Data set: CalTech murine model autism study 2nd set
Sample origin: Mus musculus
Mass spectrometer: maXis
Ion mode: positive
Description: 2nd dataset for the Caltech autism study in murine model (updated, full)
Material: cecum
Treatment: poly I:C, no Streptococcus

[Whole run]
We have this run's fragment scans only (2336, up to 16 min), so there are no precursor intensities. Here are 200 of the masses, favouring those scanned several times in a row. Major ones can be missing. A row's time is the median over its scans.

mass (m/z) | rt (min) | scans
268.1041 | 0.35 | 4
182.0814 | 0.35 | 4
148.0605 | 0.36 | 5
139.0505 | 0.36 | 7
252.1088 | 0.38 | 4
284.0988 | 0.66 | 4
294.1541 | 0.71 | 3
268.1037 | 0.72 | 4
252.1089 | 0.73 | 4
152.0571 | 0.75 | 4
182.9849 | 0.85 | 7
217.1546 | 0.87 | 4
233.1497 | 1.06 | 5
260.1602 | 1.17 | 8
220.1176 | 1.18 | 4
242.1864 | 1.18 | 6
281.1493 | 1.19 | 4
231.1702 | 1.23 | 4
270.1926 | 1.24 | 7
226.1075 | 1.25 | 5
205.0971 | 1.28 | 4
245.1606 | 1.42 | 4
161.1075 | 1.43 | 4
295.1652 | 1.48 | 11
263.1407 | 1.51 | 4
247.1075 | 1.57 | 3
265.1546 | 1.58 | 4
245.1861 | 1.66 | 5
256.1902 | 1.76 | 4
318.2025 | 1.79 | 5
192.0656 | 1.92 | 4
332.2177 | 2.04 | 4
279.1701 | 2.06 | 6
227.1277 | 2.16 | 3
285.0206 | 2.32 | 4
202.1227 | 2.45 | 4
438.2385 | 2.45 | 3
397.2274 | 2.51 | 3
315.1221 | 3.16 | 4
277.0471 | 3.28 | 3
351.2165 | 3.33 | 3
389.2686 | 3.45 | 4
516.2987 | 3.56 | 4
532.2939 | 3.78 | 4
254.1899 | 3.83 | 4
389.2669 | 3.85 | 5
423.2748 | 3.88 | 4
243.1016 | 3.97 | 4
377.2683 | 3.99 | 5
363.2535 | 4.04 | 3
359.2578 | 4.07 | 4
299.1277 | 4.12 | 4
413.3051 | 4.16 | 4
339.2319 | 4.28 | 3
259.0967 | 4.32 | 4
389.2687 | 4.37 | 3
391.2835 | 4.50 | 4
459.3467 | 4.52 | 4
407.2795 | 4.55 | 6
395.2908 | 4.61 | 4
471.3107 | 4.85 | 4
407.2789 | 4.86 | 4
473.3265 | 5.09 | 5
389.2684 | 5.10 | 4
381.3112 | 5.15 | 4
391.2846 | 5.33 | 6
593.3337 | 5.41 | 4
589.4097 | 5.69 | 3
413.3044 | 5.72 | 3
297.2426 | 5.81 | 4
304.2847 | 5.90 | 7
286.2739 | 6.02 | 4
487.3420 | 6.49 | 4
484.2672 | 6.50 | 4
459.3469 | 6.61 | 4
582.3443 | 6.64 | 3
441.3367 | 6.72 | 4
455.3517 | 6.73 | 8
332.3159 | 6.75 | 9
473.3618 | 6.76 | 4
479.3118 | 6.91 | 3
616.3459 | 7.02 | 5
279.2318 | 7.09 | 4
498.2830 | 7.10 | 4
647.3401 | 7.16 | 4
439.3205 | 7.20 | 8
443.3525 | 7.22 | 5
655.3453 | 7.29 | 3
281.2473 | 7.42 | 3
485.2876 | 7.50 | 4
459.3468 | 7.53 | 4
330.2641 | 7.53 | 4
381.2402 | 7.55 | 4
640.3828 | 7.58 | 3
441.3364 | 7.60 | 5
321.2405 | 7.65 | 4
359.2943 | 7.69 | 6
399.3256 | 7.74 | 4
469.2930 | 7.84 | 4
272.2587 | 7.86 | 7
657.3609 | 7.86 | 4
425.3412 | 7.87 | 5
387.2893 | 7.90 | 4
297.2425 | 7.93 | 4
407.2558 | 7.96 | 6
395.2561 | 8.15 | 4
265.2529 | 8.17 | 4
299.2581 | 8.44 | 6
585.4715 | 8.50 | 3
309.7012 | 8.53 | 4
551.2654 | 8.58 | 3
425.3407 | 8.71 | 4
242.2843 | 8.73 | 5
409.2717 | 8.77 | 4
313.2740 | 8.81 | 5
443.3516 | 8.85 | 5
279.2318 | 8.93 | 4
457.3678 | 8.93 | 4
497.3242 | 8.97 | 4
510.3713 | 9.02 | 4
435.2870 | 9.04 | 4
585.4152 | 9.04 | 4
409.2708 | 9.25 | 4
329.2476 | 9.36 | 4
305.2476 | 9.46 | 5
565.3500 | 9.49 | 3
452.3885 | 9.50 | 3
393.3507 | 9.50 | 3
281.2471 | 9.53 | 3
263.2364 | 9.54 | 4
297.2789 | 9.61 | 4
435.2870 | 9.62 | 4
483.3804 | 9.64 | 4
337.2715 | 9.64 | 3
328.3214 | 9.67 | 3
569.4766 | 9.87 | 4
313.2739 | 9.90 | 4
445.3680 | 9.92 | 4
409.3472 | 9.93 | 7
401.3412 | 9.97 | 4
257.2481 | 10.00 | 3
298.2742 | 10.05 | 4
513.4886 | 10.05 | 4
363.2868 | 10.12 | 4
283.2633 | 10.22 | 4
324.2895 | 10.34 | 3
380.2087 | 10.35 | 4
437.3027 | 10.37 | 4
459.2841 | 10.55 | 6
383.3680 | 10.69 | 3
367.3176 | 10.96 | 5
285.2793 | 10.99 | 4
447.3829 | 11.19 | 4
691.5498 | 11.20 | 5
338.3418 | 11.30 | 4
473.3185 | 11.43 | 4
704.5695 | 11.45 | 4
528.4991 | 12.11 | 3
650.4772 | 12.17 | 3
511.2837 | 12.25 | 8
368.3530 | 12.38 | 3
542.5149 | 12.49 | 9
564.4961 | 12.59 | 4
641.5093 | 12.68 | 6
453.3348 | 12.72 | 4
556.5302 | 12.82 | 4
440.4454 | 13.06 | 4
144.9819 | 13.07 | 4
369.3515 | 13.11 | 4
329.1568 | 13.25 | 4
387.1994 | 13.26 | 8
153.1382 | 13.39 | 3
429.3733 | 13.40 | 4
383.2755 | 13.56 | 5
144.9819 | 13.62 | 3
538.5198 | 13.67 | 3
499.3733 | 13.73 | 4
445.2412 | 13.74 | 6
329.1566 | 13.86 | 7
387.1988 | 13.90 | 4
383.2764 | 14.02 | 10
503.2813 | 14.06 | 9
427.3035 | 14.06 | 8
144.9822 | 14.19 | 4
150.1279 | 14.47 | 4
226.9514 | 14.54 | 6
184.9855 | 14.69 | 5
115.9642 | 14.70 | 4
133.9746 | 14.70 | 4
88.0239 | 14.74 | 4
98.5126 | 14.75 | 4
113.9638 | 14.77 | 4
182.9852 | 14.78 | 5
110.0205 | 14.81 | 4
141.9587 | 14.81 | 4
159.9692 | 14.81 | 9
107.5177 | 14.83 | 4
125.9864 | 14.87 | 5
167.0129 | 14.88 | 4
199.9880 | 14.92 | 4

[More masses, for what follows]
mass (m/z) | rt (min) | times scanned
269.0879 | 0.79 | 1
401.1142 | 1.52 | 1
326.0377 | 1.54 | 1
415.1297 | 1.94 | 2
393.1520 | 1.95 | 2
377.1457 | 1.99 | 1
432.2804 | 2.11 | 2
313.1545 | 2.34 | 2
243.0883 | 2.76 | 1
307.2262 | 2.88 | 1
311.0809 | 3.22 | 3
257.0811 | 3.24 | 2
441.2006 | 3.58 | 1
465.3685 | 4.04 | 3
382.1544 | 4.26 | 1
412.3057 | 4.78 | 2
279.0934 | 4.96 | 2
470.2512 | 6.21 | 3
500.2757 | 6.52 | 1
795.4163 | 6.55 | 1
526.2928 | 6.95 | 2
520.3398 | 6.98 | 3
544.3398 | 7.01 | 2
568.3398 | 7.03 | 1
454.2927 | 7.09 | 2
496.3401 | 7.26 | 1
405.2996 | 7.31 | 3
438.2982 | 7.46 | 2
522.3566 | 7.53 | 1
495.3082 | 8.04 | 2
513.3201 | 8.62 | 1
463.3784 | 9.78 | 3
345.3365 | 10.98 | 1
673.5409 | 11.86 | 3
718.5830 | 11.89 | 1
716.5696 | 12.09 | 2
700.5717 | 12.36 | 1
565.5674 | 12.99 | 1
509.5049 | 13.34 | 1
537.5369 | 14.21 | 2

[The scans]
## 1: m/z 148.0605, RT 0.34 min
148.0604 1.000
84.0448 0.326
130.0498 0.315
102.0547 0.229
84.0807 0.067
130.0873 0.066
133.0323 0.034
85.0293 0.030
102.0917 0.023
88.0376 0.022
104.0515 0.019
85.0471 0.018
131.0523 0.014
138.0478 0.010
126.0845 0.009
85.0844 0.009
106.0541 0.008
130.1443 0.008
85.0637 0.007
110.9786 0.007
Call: [M+H]+ of C5H9NO4: glutamic acid, NC(CCC(=O)O)C(=O)O. Class: Carboxylic acids and derivatives.
Structure candidates for C5H9NO4 [M+H]+, most likely first:
97% glutamic acid, NC(CCC(=O)O)C(=O)O
3% not listed
Peaks:
m/z 84.0448 C4H6NO+ loss of CH2O2 + H2O
m/z 85.0293 C4H5O2+ loss of CH5NO2
m/z 102.0547 C4H8NO2+ loss of CH2O2
m/z 130.0498 C5H8NO3+ loss of H2O
m/z 148.0604 C5H10NO4+ precursor

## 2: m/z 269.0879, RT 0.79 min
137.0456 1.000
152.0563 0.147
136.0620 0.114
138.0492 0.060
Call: [M+H]+ of C10H12N4O5: Inosine, O=c1nc[nH]c2c1ncn2C1OC(CO)C(O)C1O. Class: Purine nucleosides.
Structure candidates for C10H12N4O5 [M+H]+, most likely first:
90% Inosine, O=c1nc[nH]c2c1ncn2C1OC(CO)C(O)C1O
10% not listed
Peaks:
m/z 137.0456 C5H5N4O+ (*n1cnc2c(=O)nc[nH]c21)
m/z 152.0563 C4H10NO5+ loss of C6H3N3

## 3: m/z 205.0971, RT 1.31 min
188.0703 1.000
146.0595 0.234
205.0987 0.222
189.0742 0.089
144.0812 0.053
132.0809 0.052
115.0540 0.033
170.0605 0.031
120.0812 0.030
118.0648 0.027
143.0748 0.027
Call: [M+H]+, C11H12N2O2, NC(Cc1c[nH]c2ccccc12)C(=O)O, Tryptophan [level 2] The spectrum does not separate it from O=C(O)CNCc1c[nH]c2ccccc12. Compound class: Organoheterocyclic compounds / Indoles and derivatives.
Peaks:
m/z 118.0648 C8H8N+ loss of C3H5NO2
m/z 132.0809 C9H10N+ loss of C2H3NO2
m/z 144.0812 C10H10N+ loss of CH3NO2
m/z 146.0595 C9H8NO+ loss of C2H5NO
m/z 170.0605 C11H8NO+ loss of H2O + NH3
m/z 188.0703 C11H10NO2+ loss of NH3
m/z 205.0987 C11H13N2O2+ precursor

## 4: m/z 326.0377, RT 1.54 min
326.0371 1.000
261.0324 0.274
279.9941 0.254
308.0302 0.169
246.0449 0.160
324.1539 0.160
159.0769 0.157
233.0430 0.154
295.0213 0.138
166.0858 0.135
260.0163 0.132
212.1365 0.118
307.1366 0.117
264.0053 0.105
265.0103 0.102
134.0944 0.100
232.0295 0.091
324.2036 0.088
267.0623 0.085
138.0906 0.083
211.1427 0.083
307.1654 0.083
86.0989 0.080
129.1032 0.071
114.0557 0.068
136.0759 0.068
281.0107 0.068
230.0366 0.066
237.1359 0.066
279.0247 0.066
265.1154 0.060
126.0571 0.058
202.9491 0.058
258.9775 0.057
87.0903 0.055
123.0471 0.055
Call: [M+H]+ of C11H11N5O3S2, probably Urothion, CSc1c(C(O)CO)sc2nc3nc(N)[nH]c(=O)c3nc12.

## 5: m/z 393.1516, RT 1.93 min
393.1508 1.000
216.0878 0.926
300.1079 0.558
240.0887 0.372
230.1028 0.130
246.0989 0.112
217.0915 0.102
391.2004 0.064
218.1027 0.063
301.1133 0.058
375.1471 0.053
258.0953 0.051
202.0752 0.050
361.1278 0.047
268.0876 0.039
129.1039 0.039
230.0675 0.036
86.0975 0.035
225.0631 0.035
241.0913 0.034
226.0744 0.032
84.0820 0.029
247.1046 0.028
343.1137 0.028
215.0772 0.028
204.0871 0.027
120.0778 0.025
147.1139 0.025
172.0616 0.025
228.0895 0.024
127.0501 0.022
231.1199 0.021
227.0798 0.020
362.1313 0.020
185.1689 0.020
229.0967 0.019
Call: [M+H]+ of C16H20N6O6; best candidate, uncertain: COC(=O)NC(C(=O)OC)C(O)Cc1c(C)nc2n(C)c3nc[nH]c3c(=O)n12. Class: Carboxylic acids and derivatives.
Structure candidates for C16H20N6O6 [M+H]+, most likely first:
65% COC(=O)NC(C(=O)OC)C(O)Cc1c(C)nc2n(C)c3nc[nH]c3c(=O)n12
3% COC(=O)NC(CC(O)c1c(C)nc2n(C)c3nc[nH]c3c(=O)n12)C(=O)OC (in silico)
32% not listed
Peaks:
m/z 216.0878 C10H10N5O+ loss of C6H11NO5
m/z 240.0887 C12H10N5O+ loss of C4H11NO5
m/z 246.0989 C11H12N5O2+ loss of C5H9NO4
m/z 393.1508 C16H21N6O6+ precursor

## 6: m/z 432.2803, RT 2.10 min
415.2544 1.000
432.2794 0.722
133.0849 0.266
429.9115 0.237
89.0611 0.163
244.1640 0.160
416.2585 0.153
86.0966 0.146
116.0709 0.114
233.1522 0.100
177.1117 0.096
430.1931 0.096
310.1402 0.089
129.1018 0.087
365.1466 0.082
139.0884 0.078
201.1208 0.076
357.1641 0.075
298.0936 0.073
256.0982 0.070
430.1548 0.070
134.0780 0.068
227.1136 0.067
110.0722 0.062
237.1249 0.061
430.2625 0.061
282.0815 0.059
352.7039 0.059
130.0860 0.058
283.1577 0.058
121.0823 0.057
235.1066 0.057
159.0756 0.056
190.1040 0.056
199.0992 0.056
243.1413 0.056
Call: [M+NH4]+ of C18H38O10, probably Nonaethylene glycol, OCCOCCOCCOCCOCCOCCOCCOCCOCCO. Class: Organooxygen compounds. This scan alone may not settle the call.
Structure candidates for C18H38O10 [M+NH4]+, most likely first:
80% Nonaethylene glycol, OCCOCCOCCOCCOCCOCCOCCOCCOCCO
20% not listed
Peaks:
m/z 177.1117 C8H17O4+ (*CCOCCOCCOCCO)
m/z 227.1136 C8H19O7+
m/z 415.2544 C18H39O10+ loss of NH3
m/z 432.2794 C18H42NO10+ precursor

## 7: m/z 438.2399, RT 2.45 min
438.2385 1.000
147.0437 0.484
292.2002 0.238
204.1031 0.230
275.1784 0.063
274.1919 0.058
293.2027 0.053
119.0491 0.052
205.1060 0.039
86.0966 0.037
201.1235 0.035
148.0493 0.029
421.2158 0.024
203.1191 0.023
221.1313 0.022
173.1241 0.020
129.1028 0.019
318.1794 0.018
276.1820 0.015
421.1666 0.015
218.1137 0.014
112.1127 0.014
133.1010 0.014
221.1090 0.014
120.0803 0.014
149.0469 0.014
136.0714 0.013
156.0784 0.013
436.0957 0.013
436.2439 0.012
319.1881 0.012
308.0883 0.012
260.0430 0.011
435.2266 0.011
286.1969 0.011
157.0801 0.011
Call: [M+H]+ of C25H31N3O4, probably Dicoumaroyl Spermidine, O=C(C=Cc1ccc(O)cc1)NCCCCNCCCNC(=O)C=Cc1ccc(O)cc1.
Structure candidates for C25H31N3O4 [M+H]+, most likely first:
76% Dicoumaroyl Spermidine, O=C(C=Cc1ccc(O)cc1)NCCCCNCCCNC(=O)C=Cc1ccc(O)cc1
7% O=C1CC(c2ccc(O)cc2)NCCCN(C(=O)C=Cc2ccc(O)cc2)CCCCN1
17% not listed
Peaks:
m/z 86.0966 C5H12N+
m/z 119.0491 C8H7O+ (*C=Cc1ccc(O)cc1)
m/z 147.0437 C9H7O2+ coumaroyl acylium
m/z 201.1235 C9H17N2O3+
m/z 274.1919 C16H24N3O+ loss of C9H8O3
m/z 275.1784 C21H23+ loss of C4H9N3O4
m/z 438.2385 C25H32N3O4+ precursor

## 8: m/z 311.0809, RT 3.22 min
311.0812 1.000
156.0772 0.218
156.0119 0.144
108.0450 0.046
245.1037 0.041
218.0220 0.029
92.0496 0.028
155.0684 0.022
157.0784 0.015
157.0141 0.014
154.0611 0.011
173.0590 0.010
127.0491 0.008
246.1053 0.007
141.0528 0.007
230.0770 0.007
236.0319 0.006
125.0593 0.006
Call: Putatively Sulfadimethoxine (C12H14N4O4S, [M+H]+): COc1cc(NS(=O)(=O)c2ccc(N)cc2)nc(OC)n1 The spectrum does not separate it from Sulfadoxine (COc1ncnc(NS(=O)(=O)c2ccc(N)cc2)c1OC). Compound class: Benzenoids > Benzene and substituted derivatives.
Peaks:
m/z 92.0496 C6H6N+
m/z 108.0450 C6H6NO+
m/z 154.0611 C6H8N3O2+ loss of C6H7NO2S
m/z 155.0684 C6H9N3O2+•
m/z 156.0119 C6H6NO2S+ loss of C6H9N3O2
m/z 156.0772 C6H10N3O2+ loss of C6H5NO2S
m/z 245.1037 C12H13N4O2+ loss of H2O2S
m/z 311.0812 C12H15N4O4S+ precursor

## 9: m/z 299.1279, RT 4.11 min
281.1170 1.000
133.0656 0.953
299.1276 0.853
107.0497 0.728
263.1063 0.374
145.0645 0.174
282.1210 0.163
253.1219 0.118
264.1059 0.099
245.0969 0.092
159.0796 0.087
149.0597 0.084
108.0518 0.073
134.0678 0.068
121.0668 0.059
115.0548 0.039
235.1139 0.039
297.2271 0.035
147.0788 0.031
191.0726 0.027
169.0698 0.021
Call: [M+H]+, C18H18O4, O=C1OCC(Cc2cccc(O)c2)C1Cc1cccc(O)c1, Enterolactone [level 2]. (Lignans, neolignans and related compounds / Furanoid lignans).
Peaks:
m/z 107.0497 C7H7O+ (*Cc1cccc(O)c1)
m/z 133.0656 C9H9O+ loss of C9H10O3
m/z 145.0645 C10H9O+ loss of C8H10O3
m/z 149.0597 C9H9O2+ loss of C9H10O2
m/z 159.0796 C11H11O+ loss of C7H8O3
m/z 245.0969 C18H13O+ loss of 3 H2O
m/z 253.1219 C17H17O2+ loss of CH2O2
m/z 263.1063 C18H15O2+ loss of 2 H2O
m/z 281.1170 C18H17O3+ loss of H2O
m/z 299.1276 C18H19O4+ precursor

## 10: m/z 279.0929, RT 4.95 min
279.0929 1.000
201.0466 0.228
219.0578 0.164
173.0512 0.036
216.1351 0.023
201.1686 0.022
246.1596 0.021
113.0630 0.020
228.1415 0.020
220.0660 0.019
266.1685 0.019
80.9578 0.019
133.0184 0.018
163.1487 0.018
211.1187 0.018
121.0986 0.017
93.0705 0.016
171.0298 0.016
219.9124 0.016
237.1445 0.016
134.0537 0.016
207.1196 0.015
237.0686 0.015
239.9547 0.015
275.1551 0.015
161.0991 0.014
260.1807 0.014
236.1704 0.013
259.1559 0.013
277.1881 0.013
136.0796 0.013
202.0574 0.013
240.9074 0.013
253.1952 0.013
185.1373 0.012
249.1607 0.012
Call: [M+H]+ of C18H15OP; best candidate, uncertain: Triphenylphosphine oxide, O=P(c1ccccc1)(c1ccccc1)c1ccccc1. Class: Benzene and substituted derivatives.
Structure candidates for C18H15OP [M+H]+, most likely first:
68% Triphenylphosphine oxide, O=P(c1ccccc1)(c1ccccc1)c1ccccc1
32% not listed
Peaks:
m/z 201.0466 C12H10OP+ loss of C6H6
m/z 279.0929 C18H16OP+ precursor

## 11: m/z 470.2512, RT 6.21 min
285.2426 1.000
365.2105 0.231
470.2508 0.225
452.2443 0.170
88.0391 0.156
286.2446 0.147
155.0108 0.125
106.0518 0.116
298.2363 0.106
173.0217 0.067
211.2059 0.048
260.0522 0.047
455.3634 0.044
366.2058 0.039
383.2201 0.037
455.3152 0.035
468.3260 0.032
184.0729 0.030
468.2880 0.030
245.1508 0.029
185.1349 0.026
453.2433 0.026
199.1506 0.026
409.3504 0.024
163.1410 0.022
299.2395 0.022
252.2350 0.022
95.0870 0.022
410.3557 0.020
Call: Tentatively the lipid LPS 14:0 (C20H40NO9P, [M+H]+).
Peaks:
m/z 88.0391 C3H6NO2+
m/z 155.0108 C3H8O5P+
m/z 173.0217 C3H10O6P+
m/z 211.2059 C14H27O+
m/z 260.0522 C6H15NO8P+
m/z 285.2426 C17H33O3+ loss of C3H8NO6P
m/z 470.2508 C20H41NO9P+ precursor

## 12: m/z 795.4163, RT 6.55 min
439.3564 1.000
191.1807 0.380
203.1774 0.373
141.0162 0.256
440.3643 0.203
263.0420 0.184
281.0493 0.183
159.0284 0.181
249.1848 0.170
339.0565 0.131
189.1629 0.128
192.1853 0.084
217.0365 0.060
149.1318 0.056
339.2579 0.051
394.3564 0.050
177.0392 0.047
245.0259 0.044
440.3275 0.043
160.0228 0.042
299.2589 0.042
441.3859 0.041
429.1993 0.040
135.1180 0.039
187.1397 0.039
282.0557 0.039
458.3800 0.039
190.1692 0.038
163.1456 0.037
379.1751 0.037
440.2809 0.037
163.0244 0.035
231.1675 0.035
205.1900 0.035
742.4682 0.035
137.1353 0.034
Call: [M+H]+ of C41H62O15; a weak lead is Betavulgaroside IV, CC1(C)CCC2(C(=O)O)CCC3(C)C(=CCC4C5(C)CCC(OC6OC(C(=O)O)C(O)C(OC(OCC(=O)O)C(O)C(=O)O)C6O)C(C)(C)C5CCC43C)C2C1 or something close to it.
Peaks:
m/z 149.1318 C11H17+
m/z 159.0284 C6H7O5+
m/z 177.0392 C6H9O6+
m/z 189.1629 C14H21+
m/z 249.1848 C16H25O2+
m/z 281.0493 C9H13O10+
m/z 299.2589 C18H35O3+
m/z 339.0565 C11H15O12+
m/z 439.3564 C30H47O2+
m/z 440.3643 C30H48O2+•

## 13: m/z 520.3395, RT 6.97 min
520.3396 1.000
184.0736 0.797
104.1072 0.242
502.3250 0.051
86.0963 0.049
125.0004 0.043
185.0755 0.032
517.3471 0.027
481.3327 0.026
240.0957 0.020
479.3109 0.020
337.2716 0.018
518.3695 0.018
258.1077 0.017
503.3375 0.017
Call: LPC 18:2, C26H50NO7P, [M+H]+; lysophosphatidylcholine by its class-specific fragments.
Peaks:
m/z 86.0963 C5H12N+
m/z 104.1072 C5H14NO+
m/z 125.0004 C2H6O4P+
m/z 184.0736 C5H15NO4P+
m/z 520.3396 C26H51NO7P+ precursor

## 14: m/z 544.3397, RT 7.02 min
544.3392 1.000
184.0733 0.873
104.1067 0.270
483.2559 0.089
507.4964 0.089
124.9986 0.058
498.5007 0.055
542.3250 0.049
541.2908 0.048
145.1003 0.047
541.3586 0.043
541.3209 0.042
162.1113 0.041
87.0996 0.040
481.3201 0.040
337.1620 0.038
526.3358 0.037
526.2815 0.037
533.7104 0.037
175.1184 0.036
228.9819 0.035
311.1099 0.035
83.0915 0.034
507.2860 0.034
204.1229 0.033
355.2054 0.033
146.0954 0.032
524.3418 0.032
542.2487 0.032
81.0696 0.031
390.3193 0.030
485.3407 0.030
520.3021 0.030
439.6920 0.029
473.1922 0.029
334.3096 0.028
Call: Fragments are those of a lysophosphatidylcholine. Mass fits LPC 20:4, C28H50NO7P, as [M+H]+.
Peaks:
m/z 104.1067 C5H14NO+
m/z 145.1003 C11H13+
m/z 184.0733 C5H15NO4P+
m/z 544.3392 C28H51NO7P+ precursor

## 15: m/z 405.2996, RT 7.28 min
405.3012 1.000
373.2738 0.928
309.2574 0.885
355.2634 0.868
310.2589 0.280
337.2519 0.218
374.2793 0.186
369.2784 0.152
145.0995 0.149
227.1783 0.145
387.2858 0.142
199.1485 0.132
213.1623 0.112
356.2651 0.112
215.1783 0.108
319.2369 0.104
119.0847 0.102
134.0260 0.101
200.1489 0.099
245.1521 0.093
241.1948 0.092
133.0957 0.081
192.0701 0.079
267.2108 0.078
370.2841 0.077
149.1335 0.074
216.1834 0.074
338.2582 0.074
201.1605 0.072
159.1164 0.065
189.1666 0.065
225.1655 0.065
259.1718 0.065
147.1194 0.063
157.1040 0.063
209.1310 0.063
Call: [M+H]+ of C25H40O4; a weak lead is methyl (3alpha)-3-hydroxy-12-oxocholan-24-oate, COC(=O)CCC(C)C1CCC2C3CCC4CC(O)CCC4(C)C3CC(=O)C12C or something close to it. This scan alone may not settle the call.
Structure candidates for C25H40O4 [M+H]+, most likely first:
15% methyl (3alpha)-3-hydroxy-12-oxocholan-24-oate, COC(=O)CCC(C)C1CCC2C3CCC4CC(O)CCC4(C)C3CC(=O)C12C
12% COC(=O)CCC(C)C1CCC2C3CCC4CCCCC4(C)C3C(O)C(=O)C12C
4% COC(=O)CCC(C)C1CCC2C3C(=O)CC4CC(O)CCC4(C)C3CCC12C
69% not listed
Peaks:
m/z 119.0847 C9H11+
m/z 149.1335 C11H17+
m/z 159.1164 C12H15+
m/z 199.1485 C15H19+
m/z 241.1948 C18H25+ loss of C7H16O4
m/z 309.2574 C23H33+
m/z 337.2519 C24H33O+
m/z 355.2634 C24H35O2+
m/z 369.2784 C25H37O2+ loss of 2 H2O
m/z 373.2738 C24H37O3+ loss of CH4O
m/z 405.3012 C25H41O4+ precursor

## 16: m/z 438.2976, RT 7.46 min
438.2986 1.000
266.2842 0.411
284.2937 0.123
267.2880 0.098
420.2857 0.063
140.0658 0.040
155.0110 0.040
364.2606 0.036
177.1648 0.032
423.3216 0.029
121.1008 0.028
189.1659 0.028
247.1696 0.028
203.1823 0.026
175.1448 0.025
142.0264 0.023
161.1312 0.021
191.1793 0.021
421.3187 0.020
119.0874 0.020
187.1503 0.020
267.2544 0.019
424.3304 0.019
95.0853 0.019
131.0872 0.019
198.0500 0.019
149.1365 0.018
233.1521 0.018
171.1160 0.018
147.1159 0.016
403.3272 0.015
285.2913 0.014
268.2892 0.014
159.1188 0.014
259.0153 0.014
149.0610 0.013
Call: Likely the lipid LPE O-16:1 (C21H44NO6P, [M+H]+).
Peaks:
m/z 95.0853 C7H11+
m/z 121.1008 C9H13+
m/z 142.0264 C2H9NO4P+
m/z 155.0110 C3H8O5P+
m/z 171.1160 C13H15+
m/z 177.1648 C13H21+
m/z 191.1793 C14H23+
m/z 266.2842 C18H36N+ loss of C3H9O6P
m/z 284.2937 C18H38NO+ loss of C3H7O5P
m/z 364.2606 C18H39NO4P+ loss of C3H6O2
m/z 420.2857 C21H43NO5P+ loss of H2O
m/z 438.2986 C21H45NO6P+ precursor

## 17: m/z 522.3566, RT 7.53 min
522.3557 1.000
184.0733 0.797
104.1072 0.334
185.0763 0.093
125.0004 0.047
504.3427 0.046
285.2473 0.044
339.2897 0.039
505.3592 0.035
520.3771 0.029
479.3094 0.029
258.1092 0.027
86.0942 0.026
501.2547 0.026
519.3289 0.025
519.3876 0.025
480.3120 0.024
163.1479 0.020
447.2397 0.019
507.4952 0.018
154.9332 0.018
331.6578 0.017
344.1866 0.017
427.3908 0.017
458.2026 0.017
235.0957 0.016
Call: Lipid: LPC 18:1 (C26H52NO7P, [M+H]+).
Peaks:
m/z 104.1072 C5H14NO+
m/z 125.0004 C2H6O4P+
m/z 184.0733 C5H15NO4P+
m/z 339.2897 C21H39O3+ loss of C5H14NO4P
m/z 522.3557 C26H53NO7P+ precursor

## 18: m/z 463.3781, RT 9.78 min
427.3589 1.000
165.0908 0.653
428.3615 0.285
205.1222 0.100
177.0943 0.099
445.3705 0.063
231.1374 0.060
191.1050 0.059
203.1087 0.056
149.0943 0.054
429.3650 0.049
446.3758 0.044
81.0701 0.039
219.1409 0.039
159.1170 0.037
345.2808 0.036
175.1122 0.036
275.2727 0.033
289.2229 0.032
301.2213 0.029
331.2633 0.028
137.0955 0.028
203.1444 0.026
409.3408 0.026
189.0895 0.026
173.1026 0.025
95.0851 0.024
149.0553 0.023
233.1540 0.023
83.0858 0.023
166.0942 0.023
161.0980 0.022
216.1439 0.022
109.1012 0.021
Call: [M+H]+ of C29H50O4; a weak lead is Cc1c(C)c2c(c(C)c1O)CCC(C)(CCCC(C)CCCC(C)(O)CCCC(C)(C)O)O2 or something close to it. Class: Prenol lipids.
Structure candidates for C29H50O4 [M+H]+, most likely first:
37% Cc1c(C)c2c(c(C)c1O)CCC(C)(CCCC(C)CCCC(C)(O)CCCC(C)(C)O)O2
10% CC1=C(C)C(=O)C(CCC(C)(O)CCCC(C)CCCC(C)CCCC(C)(C)O)=C(C)C1=O
9% Cc1c(C)c2c(c(C)c1O)CCC(C)(CCCC(C)CC(O)CC(C)CCCC(C)(C)O)O2
4% Cc1c(C)c2c(c(C)c1O)CC(O)C(C)(CCCC(C)CCCC(C)CCCC(C)CO)O2 (in silico)
40% not listed
Peaks:
m/z 165.0908 C10H13O2+
m/z 205.1222 C13H17O2+
m/z 231.1374 C15H19O2+
m/z 427.3589 C29H47O2+ loss of 2 H2O

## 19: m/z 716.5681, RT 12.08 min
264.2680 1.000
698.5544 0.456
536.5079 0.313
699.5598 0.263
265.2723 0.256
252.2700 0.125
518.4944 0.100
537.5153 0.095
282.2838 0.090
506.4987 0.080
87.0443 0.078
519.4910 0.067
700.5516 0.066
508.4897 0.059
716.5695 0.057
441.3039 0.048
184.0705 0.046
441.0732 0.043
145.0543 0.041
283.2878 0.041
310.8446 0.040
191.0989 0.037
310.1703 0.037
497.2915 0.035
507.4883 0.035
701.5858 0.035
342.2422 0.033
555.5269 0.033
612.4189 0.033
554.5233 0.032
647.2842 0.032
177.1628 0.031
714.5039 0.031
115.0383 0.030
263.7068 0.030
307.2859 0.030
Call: Tentatively the lipid HexCer 34:1;O3 (C40H77NO9, [M+H]+). This scan alone may not settle the call.
Peaks:
m/z 87.0443 C4H7O2+
m/z 264.2680 C18H34N+
m/z 518.4944 C34H64NO2+ loss of C6H14O7
m/z 519.4910 C38H63+
m/z 698.5544 C40H76NO8+ loss of H2O
m/z 716.5695 C40H78NO9+ precursor

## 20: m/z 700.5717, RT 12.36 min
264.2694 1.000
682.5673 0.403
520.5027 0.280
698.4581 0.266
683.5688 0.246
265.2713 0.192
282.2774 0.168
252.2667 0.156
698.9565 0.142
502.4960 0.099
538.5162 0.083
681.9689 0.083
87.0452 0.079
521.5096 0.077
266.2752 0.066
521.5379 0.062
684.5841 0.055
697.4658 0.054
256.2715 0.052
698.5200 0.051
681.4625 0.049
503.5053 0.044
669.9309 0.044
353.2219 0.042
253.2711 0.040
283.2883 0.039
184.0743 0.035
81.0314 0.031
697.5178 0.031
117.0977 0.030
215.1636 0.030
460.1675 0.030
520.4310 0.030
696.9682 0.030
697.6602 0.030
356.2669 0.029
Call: Level 3: HexCer 18:1;O2/16:0 | C40H77NO8 | [M+H]+.
Peaks:
m/z 264.2694 C18H34N+
m/z 521.5096 C38H65+

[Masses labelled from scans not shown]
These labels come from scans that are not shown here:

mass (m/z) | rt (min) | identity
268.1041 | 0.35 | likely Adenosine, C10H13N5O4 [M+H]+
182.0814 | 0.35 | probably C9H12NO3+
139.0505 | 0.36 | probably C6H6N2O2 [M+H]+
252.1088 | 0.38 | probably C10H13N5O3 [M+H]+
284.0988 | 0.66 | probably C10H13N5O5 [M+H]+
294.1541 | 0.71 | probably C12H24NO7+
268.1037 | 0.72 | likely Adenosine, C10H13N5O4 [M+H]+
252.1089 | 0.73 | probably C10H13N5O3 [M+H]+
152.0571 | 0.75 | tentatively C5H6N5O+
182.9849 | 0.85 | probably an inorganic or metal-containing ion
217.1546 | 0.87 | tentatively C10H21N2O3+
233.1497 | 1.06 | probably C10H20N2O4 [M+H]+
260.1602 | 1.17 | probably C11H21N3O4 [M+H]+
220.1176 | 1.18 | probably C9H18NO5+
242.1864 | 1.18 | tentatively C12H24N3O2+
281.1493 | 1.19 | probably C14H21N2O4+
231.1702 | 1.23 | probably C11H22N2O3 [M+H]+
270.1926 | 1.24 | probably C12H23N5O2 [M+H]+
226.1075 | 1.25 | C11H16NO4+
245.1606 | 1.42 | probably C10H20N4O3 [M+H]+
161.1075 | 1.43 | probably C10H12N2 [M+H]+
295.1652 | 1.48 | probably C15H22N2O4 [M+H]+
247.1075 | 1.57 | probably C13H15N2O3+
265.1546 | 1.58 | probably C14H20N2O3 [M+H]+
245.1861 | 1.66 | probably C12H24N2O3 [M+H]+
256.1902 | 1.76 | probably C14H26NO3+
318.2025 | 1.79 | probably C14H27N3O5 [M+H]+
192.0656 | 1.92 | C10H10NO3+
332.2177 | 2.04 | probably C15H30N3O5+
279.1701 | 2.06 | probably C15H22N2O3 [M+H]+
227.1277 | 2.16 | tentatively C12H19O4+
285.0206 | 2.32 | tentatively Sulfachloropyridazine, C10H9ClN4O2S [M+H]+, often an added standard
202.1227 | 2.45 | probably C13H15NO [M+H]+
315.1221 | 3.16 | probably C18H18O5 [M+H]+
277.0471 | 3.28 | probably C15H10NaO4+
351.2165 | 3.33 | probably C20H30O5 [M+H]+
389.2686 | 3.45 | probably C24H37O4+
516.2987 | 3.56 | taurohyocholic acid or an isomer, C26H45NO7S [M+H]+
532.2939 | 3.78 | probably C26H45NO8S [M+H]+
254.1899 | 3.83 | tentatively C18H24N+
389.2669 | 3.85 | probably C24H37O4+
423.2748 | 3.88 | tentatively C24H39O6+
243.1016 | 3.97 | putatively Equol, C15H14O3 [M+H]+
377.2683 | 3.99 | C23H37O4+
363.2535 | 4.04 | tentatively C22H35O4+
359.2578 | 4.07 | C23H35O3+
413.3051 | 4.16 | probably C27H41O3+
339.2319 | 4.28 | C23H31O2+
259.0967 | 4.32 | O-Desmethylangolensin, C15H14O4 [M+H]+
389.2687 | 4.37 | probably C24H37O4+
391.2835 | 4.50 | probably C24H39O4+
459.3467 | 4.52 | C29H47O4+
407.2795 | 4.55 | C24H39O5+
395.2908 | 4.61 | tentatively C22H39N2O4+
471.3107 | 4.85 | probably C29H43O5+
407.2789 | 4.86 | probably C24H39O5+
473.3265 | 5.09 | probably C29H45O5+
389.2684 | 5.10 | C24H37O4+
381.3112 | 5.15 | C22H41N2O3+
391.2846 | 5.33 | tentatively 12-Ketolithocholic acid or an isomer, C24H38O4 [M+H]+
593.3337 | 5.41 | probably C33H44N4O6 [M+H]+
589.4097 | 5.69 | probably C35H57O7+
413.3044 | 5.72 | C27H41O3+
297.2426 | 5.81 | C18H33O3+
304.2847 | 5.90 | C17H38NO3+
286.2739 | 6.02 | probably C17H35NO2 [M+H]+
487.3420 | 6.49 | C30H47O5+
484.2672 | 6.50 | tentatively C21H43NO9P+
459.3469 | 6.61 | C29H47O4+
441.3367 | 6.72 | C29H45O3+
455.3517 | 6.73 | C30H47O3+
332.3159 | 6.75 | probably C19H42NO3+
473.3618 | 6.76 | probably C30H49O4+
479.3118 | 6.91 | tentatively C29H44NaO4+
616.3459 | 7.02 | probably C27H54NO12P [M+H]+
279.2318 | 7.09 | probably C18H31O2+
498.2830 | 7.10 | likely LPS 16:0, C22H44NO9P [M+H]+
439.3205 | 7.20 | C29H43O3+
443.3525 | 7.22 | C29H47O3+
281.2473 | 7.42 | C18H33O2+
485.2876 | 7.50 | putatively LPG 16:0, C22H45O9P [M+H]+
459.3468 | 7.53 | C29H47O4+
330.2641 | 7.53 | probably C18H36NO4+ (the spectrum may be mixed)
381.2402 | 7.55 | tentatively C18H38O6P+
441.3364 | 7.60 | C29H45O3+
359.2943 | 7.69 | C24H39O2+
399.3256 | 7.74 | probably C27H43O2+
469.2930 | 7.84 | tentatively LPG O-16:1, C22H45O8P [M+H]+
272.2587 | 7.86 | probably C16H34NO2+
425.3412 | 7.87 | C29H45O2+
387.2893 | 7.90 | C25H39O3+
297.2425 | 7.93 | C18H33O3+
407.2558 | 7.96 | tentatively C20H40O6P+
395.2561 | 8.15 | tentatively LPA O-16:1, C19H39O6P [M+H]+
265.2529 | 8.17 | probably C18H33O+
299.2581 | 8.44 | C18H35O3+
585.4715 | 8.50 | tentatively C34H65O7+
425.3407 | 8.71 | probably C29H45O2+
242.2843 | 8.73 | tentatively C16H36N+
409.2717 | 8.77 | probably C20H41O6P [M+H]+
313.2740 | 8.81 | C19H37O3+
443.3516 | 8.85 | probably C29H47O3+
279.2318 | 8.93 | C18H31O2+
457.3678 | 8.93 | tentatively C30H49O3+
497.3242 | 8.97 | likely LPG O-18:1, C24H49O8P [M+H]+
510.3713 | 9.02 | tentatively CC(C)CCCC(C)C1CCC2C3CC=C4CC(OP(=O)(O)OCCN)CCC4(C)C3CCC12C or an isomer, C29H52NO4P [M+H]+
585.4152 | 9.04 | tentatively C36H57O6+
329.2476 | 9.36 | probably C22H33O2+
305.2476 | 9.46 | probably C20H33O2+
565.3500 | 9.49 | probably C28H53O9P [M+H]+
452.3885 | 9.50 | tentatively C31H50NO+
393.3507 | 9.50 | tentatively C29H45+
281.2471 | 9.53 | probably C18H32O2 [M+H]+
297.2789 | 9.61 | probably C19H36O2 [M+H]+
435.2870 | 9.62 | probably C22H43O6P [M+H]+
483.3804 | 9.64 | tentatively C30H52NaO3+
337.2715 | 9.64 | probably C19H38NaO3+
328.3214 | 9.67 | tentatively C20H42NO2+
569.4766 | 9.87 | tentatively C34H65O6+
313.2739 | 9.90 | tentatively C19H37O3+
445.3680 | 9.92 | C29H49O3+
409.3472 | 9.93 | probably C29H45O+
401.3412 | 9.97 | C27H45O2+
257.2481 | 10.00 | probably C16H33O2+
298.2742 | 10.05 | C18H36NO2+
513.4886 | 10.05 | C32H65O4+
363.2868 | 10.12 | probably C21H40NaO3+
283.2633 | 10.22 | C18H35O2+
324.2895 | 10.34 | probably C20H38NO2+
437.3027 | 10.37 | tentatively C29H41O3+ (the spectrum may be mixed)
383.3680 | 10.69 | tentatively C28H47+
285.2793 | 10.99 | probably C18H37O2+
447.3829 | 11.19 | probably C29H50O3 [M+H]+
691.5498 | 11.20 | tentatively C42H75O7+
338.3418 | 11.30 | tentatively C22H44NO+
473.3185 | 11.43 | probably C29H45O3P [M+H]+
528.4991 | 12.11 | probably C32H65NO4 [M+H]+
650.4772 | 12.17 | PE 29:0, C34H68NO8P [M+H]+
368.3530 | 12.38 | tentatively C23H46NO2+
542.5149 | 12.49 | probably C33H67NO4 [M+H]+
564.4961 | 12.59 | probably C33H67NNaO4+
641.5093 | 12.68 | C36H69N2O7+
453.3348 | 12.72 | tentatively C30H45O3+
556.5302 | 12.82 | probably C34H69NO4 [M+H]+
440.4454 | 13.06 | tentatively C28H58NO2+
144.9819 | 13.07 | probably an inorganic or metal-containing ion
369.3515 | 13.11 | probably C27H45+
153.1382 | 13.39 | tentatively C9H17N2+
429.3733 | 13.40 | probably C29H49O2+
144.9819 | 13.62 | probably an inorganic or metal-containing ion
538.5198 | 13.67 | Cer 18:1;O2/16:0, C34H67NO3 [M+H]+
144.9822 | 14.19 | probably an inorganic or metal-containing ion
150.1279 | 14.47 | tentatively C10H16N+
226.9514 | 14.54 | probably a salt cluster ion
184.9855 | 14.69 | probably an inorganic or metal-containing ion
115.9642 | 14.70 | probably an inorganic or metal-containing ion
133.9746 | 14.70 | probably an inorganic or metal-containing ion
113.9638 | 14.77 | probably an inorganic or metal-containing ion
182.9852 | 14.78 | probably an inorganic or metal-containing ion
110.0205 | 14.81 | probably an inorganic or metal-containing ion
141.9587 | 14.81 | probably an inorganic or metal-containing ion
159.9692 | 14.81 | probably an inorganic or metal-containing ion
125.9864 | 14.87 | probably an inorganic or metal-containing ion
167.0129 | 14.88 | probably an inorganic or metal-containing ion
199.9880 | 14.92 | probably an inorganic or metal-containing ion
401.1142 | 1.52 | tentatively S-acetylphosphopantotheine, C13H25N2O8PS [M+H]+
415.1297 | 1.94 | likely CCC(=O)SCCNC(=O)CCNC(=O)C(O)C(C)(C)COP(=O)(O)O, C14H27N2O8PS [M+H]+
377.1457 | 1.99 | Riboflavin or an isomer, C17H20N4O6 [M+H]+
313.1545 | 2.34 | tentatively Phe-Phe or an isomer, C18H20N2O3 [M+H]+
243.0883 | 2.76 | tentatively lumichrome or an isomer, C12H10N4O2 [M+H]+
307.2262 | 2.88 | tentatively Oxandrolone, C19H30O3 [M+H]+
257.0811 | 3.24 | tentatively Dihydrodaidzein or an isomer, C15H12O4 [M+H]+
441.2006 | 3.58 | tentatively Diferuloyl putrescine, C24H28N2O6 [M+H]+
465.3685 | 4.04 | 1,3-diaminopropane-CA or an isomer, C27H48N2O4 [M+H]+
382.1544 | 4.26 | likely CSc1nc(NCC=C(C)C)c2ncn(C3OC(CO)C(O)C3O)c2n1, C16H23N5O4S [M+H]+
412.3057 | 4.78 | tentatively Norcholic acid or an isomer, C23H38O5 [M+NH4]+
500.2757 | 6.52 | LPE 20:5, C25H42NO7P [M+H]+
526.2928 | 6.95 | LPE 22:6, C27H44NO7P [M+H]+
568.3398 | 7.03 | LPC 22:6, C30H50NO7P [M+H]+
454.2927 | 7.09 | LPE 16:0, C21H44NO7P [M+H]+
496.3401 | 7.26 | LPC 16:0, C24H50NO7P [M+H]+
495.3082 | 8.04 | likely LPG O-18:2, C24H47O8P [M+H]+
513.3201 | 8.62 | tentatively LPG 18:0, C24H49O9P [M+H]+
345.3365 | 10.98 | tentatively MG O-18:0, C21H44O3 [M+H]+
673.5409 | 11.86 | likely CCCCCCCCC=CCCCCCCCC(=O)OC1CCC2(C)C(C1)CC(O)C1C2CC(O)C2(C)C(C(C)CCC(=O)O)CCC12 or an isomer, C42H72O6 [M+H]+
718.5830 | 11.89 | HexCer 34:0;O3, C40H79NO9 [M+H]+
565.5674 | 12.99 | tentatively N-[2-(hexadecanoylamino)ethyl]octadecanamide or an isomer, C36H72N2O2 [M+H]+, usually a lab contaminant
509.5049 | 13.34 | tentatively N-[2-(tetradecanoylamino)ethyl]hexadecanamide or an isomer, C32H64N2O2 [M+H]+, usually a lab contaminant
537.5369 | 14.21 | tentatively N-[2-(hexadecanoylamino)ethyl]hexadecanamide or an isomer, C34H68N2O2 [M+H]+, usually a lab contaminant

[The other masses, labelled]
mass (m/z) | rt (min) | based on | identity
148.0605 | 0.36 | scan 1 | glutamic acid, C5H9NO4 [M+H]+
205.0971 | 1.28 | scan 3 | putatively Tryptophan or an isomer, C11H12N2O2 [M+H]+
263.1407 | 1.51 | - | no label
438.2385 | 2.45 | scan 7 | likely Dicoumaroyl Spermidine, C25H31N3O4 [M+H]+
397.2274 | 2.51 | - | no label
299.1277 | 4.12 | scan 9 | putatively Enterolactone, C18H18O4 [M+H]+
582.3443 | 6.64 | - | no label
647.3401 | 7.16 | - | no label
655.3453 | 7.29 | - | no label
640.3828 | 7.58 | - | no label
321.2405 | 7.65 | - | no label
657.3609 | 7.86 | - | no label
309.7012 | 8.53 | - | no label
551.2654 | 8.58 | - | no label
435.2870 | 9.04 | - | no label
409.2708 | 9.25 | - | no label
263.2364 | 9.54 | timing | probably [M+H-H2O]+ of the molecule that gives 281.2471 (C18H32O2)
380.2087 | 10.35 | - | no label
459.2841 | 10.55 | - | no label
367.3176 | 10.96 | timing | probably [M+Na]+ of the molecule that gives 345.3365 (tentatively MG O-18:0)
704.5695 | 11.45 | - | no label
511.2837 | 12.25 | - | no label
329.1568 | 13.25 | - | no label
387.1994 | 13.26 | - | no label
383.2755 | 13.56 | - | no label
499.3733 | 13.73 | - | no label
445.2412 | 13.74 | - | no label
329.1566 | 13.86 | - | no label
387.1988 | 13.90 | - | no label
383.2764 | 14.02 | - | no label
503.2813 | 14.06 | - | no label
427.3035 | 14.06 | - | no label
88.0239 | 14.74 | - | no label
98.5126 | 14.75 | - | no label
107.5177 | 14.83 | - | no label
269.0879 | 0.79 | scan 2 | Inosine, C10H12N4O5 [M+H]+
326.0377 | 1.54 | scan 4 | likely Urothion, C11H11N5O3S2 [M+H]+
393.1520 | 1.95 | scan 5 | tentatively COC(=O)NC(C(=O)OC)C(O)Cc1c(C)nc2n(C)c3nc[nH]c3c(=O)n12, C16H20N6O6 [M+H]+
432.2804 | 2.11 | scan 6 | likely Nonaethylene glycol, C18H38O10 [M+NH4]+, usually a lab contaminant
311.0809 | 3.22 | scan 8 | putatively Sulfadimethoxine or an isomer, C12H14N4O4S [M+H]+, often an added standard
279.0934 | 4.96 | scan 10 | tentatively Triphenylphosphine oxide, C18H15OP [M+H]+, usually a lab contaminant
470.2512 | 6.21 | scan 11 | tentatively LPS 14:0, C20H40NO9P [M+H]+
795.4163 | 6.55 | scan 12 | tentatively Betavulgaroside IV or an isomer, C41H62O15 [M+H]+
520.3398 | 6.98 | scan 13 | LPC 18:2, C26H50NO7P [M+H]+
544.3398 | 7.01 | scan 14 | LPC 20:4, C28H50NO7P [M+H]+
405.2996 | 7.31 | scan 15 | tentatively methyl (3alpha)-3-hydroxy-12-oxocholan-24-oate or an isomer, C25H40O4 [M+H]+
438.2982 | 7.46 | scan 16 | likely LPE O-16:1, C21H44NO6P [M+H]+
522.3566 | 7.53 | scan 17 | LPC 18:1, C26H52NO7P [M+H]+
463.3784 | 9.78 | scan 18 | tentatively Cc1c(C)c2c(c(C)c1O)CCC(C)(CCCC(C)CCCC(C)(O)CCCC(C)(C)O)O2 or an isomer, C29H50O4 [M+H]+
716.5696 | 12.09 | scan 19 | tentatively HexCer 34:1;O3, C40H77NO9 [M+H]+
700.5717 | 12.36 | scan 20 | HexCer 18:1;O2/16:0, C40H77NO8 [M+H]+

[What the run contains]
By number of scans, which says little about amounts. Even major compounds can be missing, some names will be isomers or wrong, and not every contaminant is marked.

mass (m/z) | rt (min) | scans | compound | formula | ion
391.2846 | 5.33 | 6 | tentatively 12-Ketolithocholic acid or an isomer | C24H38O4 | [M+H]+
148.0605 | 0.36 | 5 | glutamic acid | C5H9NO4 | [M+H]+
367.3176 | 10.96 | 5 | tentatively MG O-18:0 | C21H44O3 | probably [M+Na]+
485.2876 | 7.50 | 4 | putatively LPG 16:0 | C22H45O9P | [M+H]+
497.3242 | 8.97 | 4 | likely LPG O-18:1 | C24H49O8P | [M+H]+
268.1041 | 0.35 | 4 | likely Adenosine | C10H13N5O4 | [M+H]+
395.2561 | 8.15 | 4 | tentatively LPA O-16:1 | C19H39O6P | [M+H]+
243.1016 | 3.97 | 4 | putatively Equol | C15H14O3 | [M+H]+
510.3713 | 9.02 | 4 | tentatively CC(C)CCCC(C)C1CCC2C3CC=C4CC(OP(=O)(O)OCCN)CCC4(C)C3CCC12C or an isomer | C29H52NO4P | [M+H]+
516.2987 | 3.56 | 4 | taurohyocholic acid or an isomer | C26H45NO7S | [M+H]+
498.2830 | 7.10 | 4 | likely LPS 16:0 | C22H44NO9P | [M+H]+
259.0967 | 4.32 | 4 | O-Desmethylangolensin | C15H14O4 | [M+H]+
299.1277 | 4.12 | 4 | putatively Enterolactone | C18H18O4 | [M+H]+
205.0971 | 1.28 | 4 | putatively Tryptophan or an isomer | C11H12N2O2 | [M+H]+
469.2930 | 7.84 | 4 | tentatively LPG O-16:1 | C22H45O8P | [M+H]+
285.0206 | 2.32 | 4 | tentatively Sulfachloropyridazine, often an added standard | C10H9ClN4O2S | [M+H]+
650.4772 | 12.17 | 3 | PE 29:0 | C34H68NO8P | [M+H]+
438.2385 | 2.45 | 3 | likely Dicoumaroyl Spermidine | C25H31N3O4 | [M+H]+
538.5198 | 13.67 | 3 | Cer 18:1;O2/16:0 | C34H67NO3 | [M+H]+
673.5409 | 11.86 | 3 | likely CCCCCCCCC=CCCCCCCCC(=O)OC1CCC2(C)C(C1)CC(O)C1C2CC(O)C2(C)C(C(C)CCC(=O)O)CCC12 or an isomer | C42H72O6 | [M+H]+
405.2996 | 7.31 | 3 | tentatively methyl (3alpha)-3-hydroxy-12-oxocholan-24-oate or an isomer | C25H40O4 | [M+H]+
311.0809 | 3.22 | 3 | putatively Sulfadimethoxine or an isomer, often an added standard | C12H14N4O4S | [M+H]+
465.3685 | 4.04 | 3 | 1,3-diaminopropane-CA or an isomer | C27H48N2O4 | [M+H]+
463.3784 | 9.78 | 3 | tentatively Cc1c(C)c2c(c(C)c1O)CCC(C)(CCCC(C)CCCC(C)(O)CCCC(C)(C)O)O2 or an isomer | C29H50O4 | [M+H]+
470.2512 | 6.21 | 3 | tentatively LPS 14:0 | C20H40NO9P | [M+H]+
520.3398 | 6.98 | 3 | LPC 18:2 | C26H50NO7P | [M+H]+
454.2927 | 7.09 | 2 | LPE 16:0 | C21H44NO7P | [M+H]+
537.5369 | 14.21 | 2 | tentatively N-[2-(hexadecanoylamino)ethyl]hexadecanamide or an isomer, usually a lab contaminant | C34H68N2O2 | [M+H]+
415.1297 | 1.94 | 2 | likely CCC(=O)SCCNC(=O)CCNC(=O)C(O)C(C)(C)COP(=O)(O)O | C14H27N2O8PS | [M+H]+
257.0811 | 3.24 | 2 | tentatively Dihydrodaidzein or an isomer | C15H12O4 | [M+H]+
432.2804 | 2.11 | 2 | likely Nonaethylene glycol, usually a lab contaminant | C18H38O10 | [M+NH4]+
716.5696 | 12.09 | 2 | tentatively HexCer 34:1;O3 | C40H77NO9 | [M+H]+
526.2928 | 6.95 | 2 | LPE 22:6 | C27H44NO7P | [M+H]+
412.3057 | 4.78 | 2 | tentatively Norcholic acid or an isomer | C23H38O5 | [M+NH4]+
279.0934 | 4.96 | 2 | tentatively Triphenylphosphine oxide, usually a lab contaminant | C18H15OP | [M+H]+
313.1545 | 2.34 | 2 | tentatively Phe-Phe or an isomer | C18H20N2O3 | [M+H]+
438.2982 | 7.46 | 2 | likely LPE O-16:1 | C21H44NO6P | [M+H]+
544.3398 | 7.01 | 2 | LPC 20:4 | C28H50NO7P | [M+H]+
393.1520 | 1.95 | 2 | tentatively COC(=O)NC(C(=O)OC)C(O)Cc1c(C)nc2n(C)c3nc[nH]c3c(=O)n12 | C16H20N6O6 | [M+H]+
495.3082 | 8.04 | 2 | likely LPG O-18:2 | C24H47O8P | [M+H]+
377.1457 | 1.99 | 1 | Riboflavin or an isomer | C17H20N4O6 | [M+H]+
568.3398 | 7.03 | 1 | LPC 22:6 | C30H50NO7P | [M+H]+
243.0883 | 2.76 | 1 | tentatively lumichrome or an isomer | C12H10N4O2 | [M+H]+
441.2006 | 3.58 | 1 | tentatively Diferuloyl putrescine | C24H28N2O6 | [M+H]+
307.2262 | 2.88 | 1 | tentatively Oxandrolone | C19H30O3 | [M+H]+
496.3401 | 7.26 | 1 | LPC 16:0 | C24H50NO7P | [M+H]+
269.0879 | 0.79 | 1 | Inosine | C10H12N4O5 | [M+H]+
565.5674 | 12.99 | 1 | tentatively N-[2-(hexadecanoylamino)ethyl]octadecanamide or an isomer, usually a lab contaminant | C36H72N2O2 | [M+H]+
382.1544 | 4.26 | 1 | likely CSc1nc(NCC=C(C)C)c2ncn(C3OC(CO)C(O)C3O)c2n1 | C16H23N5O4S | [M+H]+
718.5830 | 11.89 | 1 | HexCer 34:0;O3 | C40H79NO9 | [M+H]+
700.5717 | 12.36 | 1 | HexCer 18:1;O2/16:0 | C40H77NO8 | [M+H]+
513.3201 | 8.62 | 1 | tentatively LPG 18:0 | C24H49O9P | [M+H]+
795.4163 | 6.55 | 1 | tentatively Betavulgaroside IV or an isomer | C41H62O15 | [M+H]+
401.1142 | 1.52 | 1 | tentatively S-acetylphosphopantotheine | C13H25N2O8PS | [M+H]+
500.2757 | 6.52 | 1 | LPE 20:5 | C25H42NO7P | [M+H]+
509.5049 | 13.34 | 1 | tentatively N-[2-(tetradecanoylamino)ethyl]hexadecanamide or an isomer, usually a lab contaminant | C32H64N2O2 | [M+H]+
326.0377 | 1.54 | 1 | likely Urothion | C11H11N5O3S2 | [M+H]+
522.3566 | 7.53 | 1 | LPC 18:1 | C26H52NO7P | [M+H]+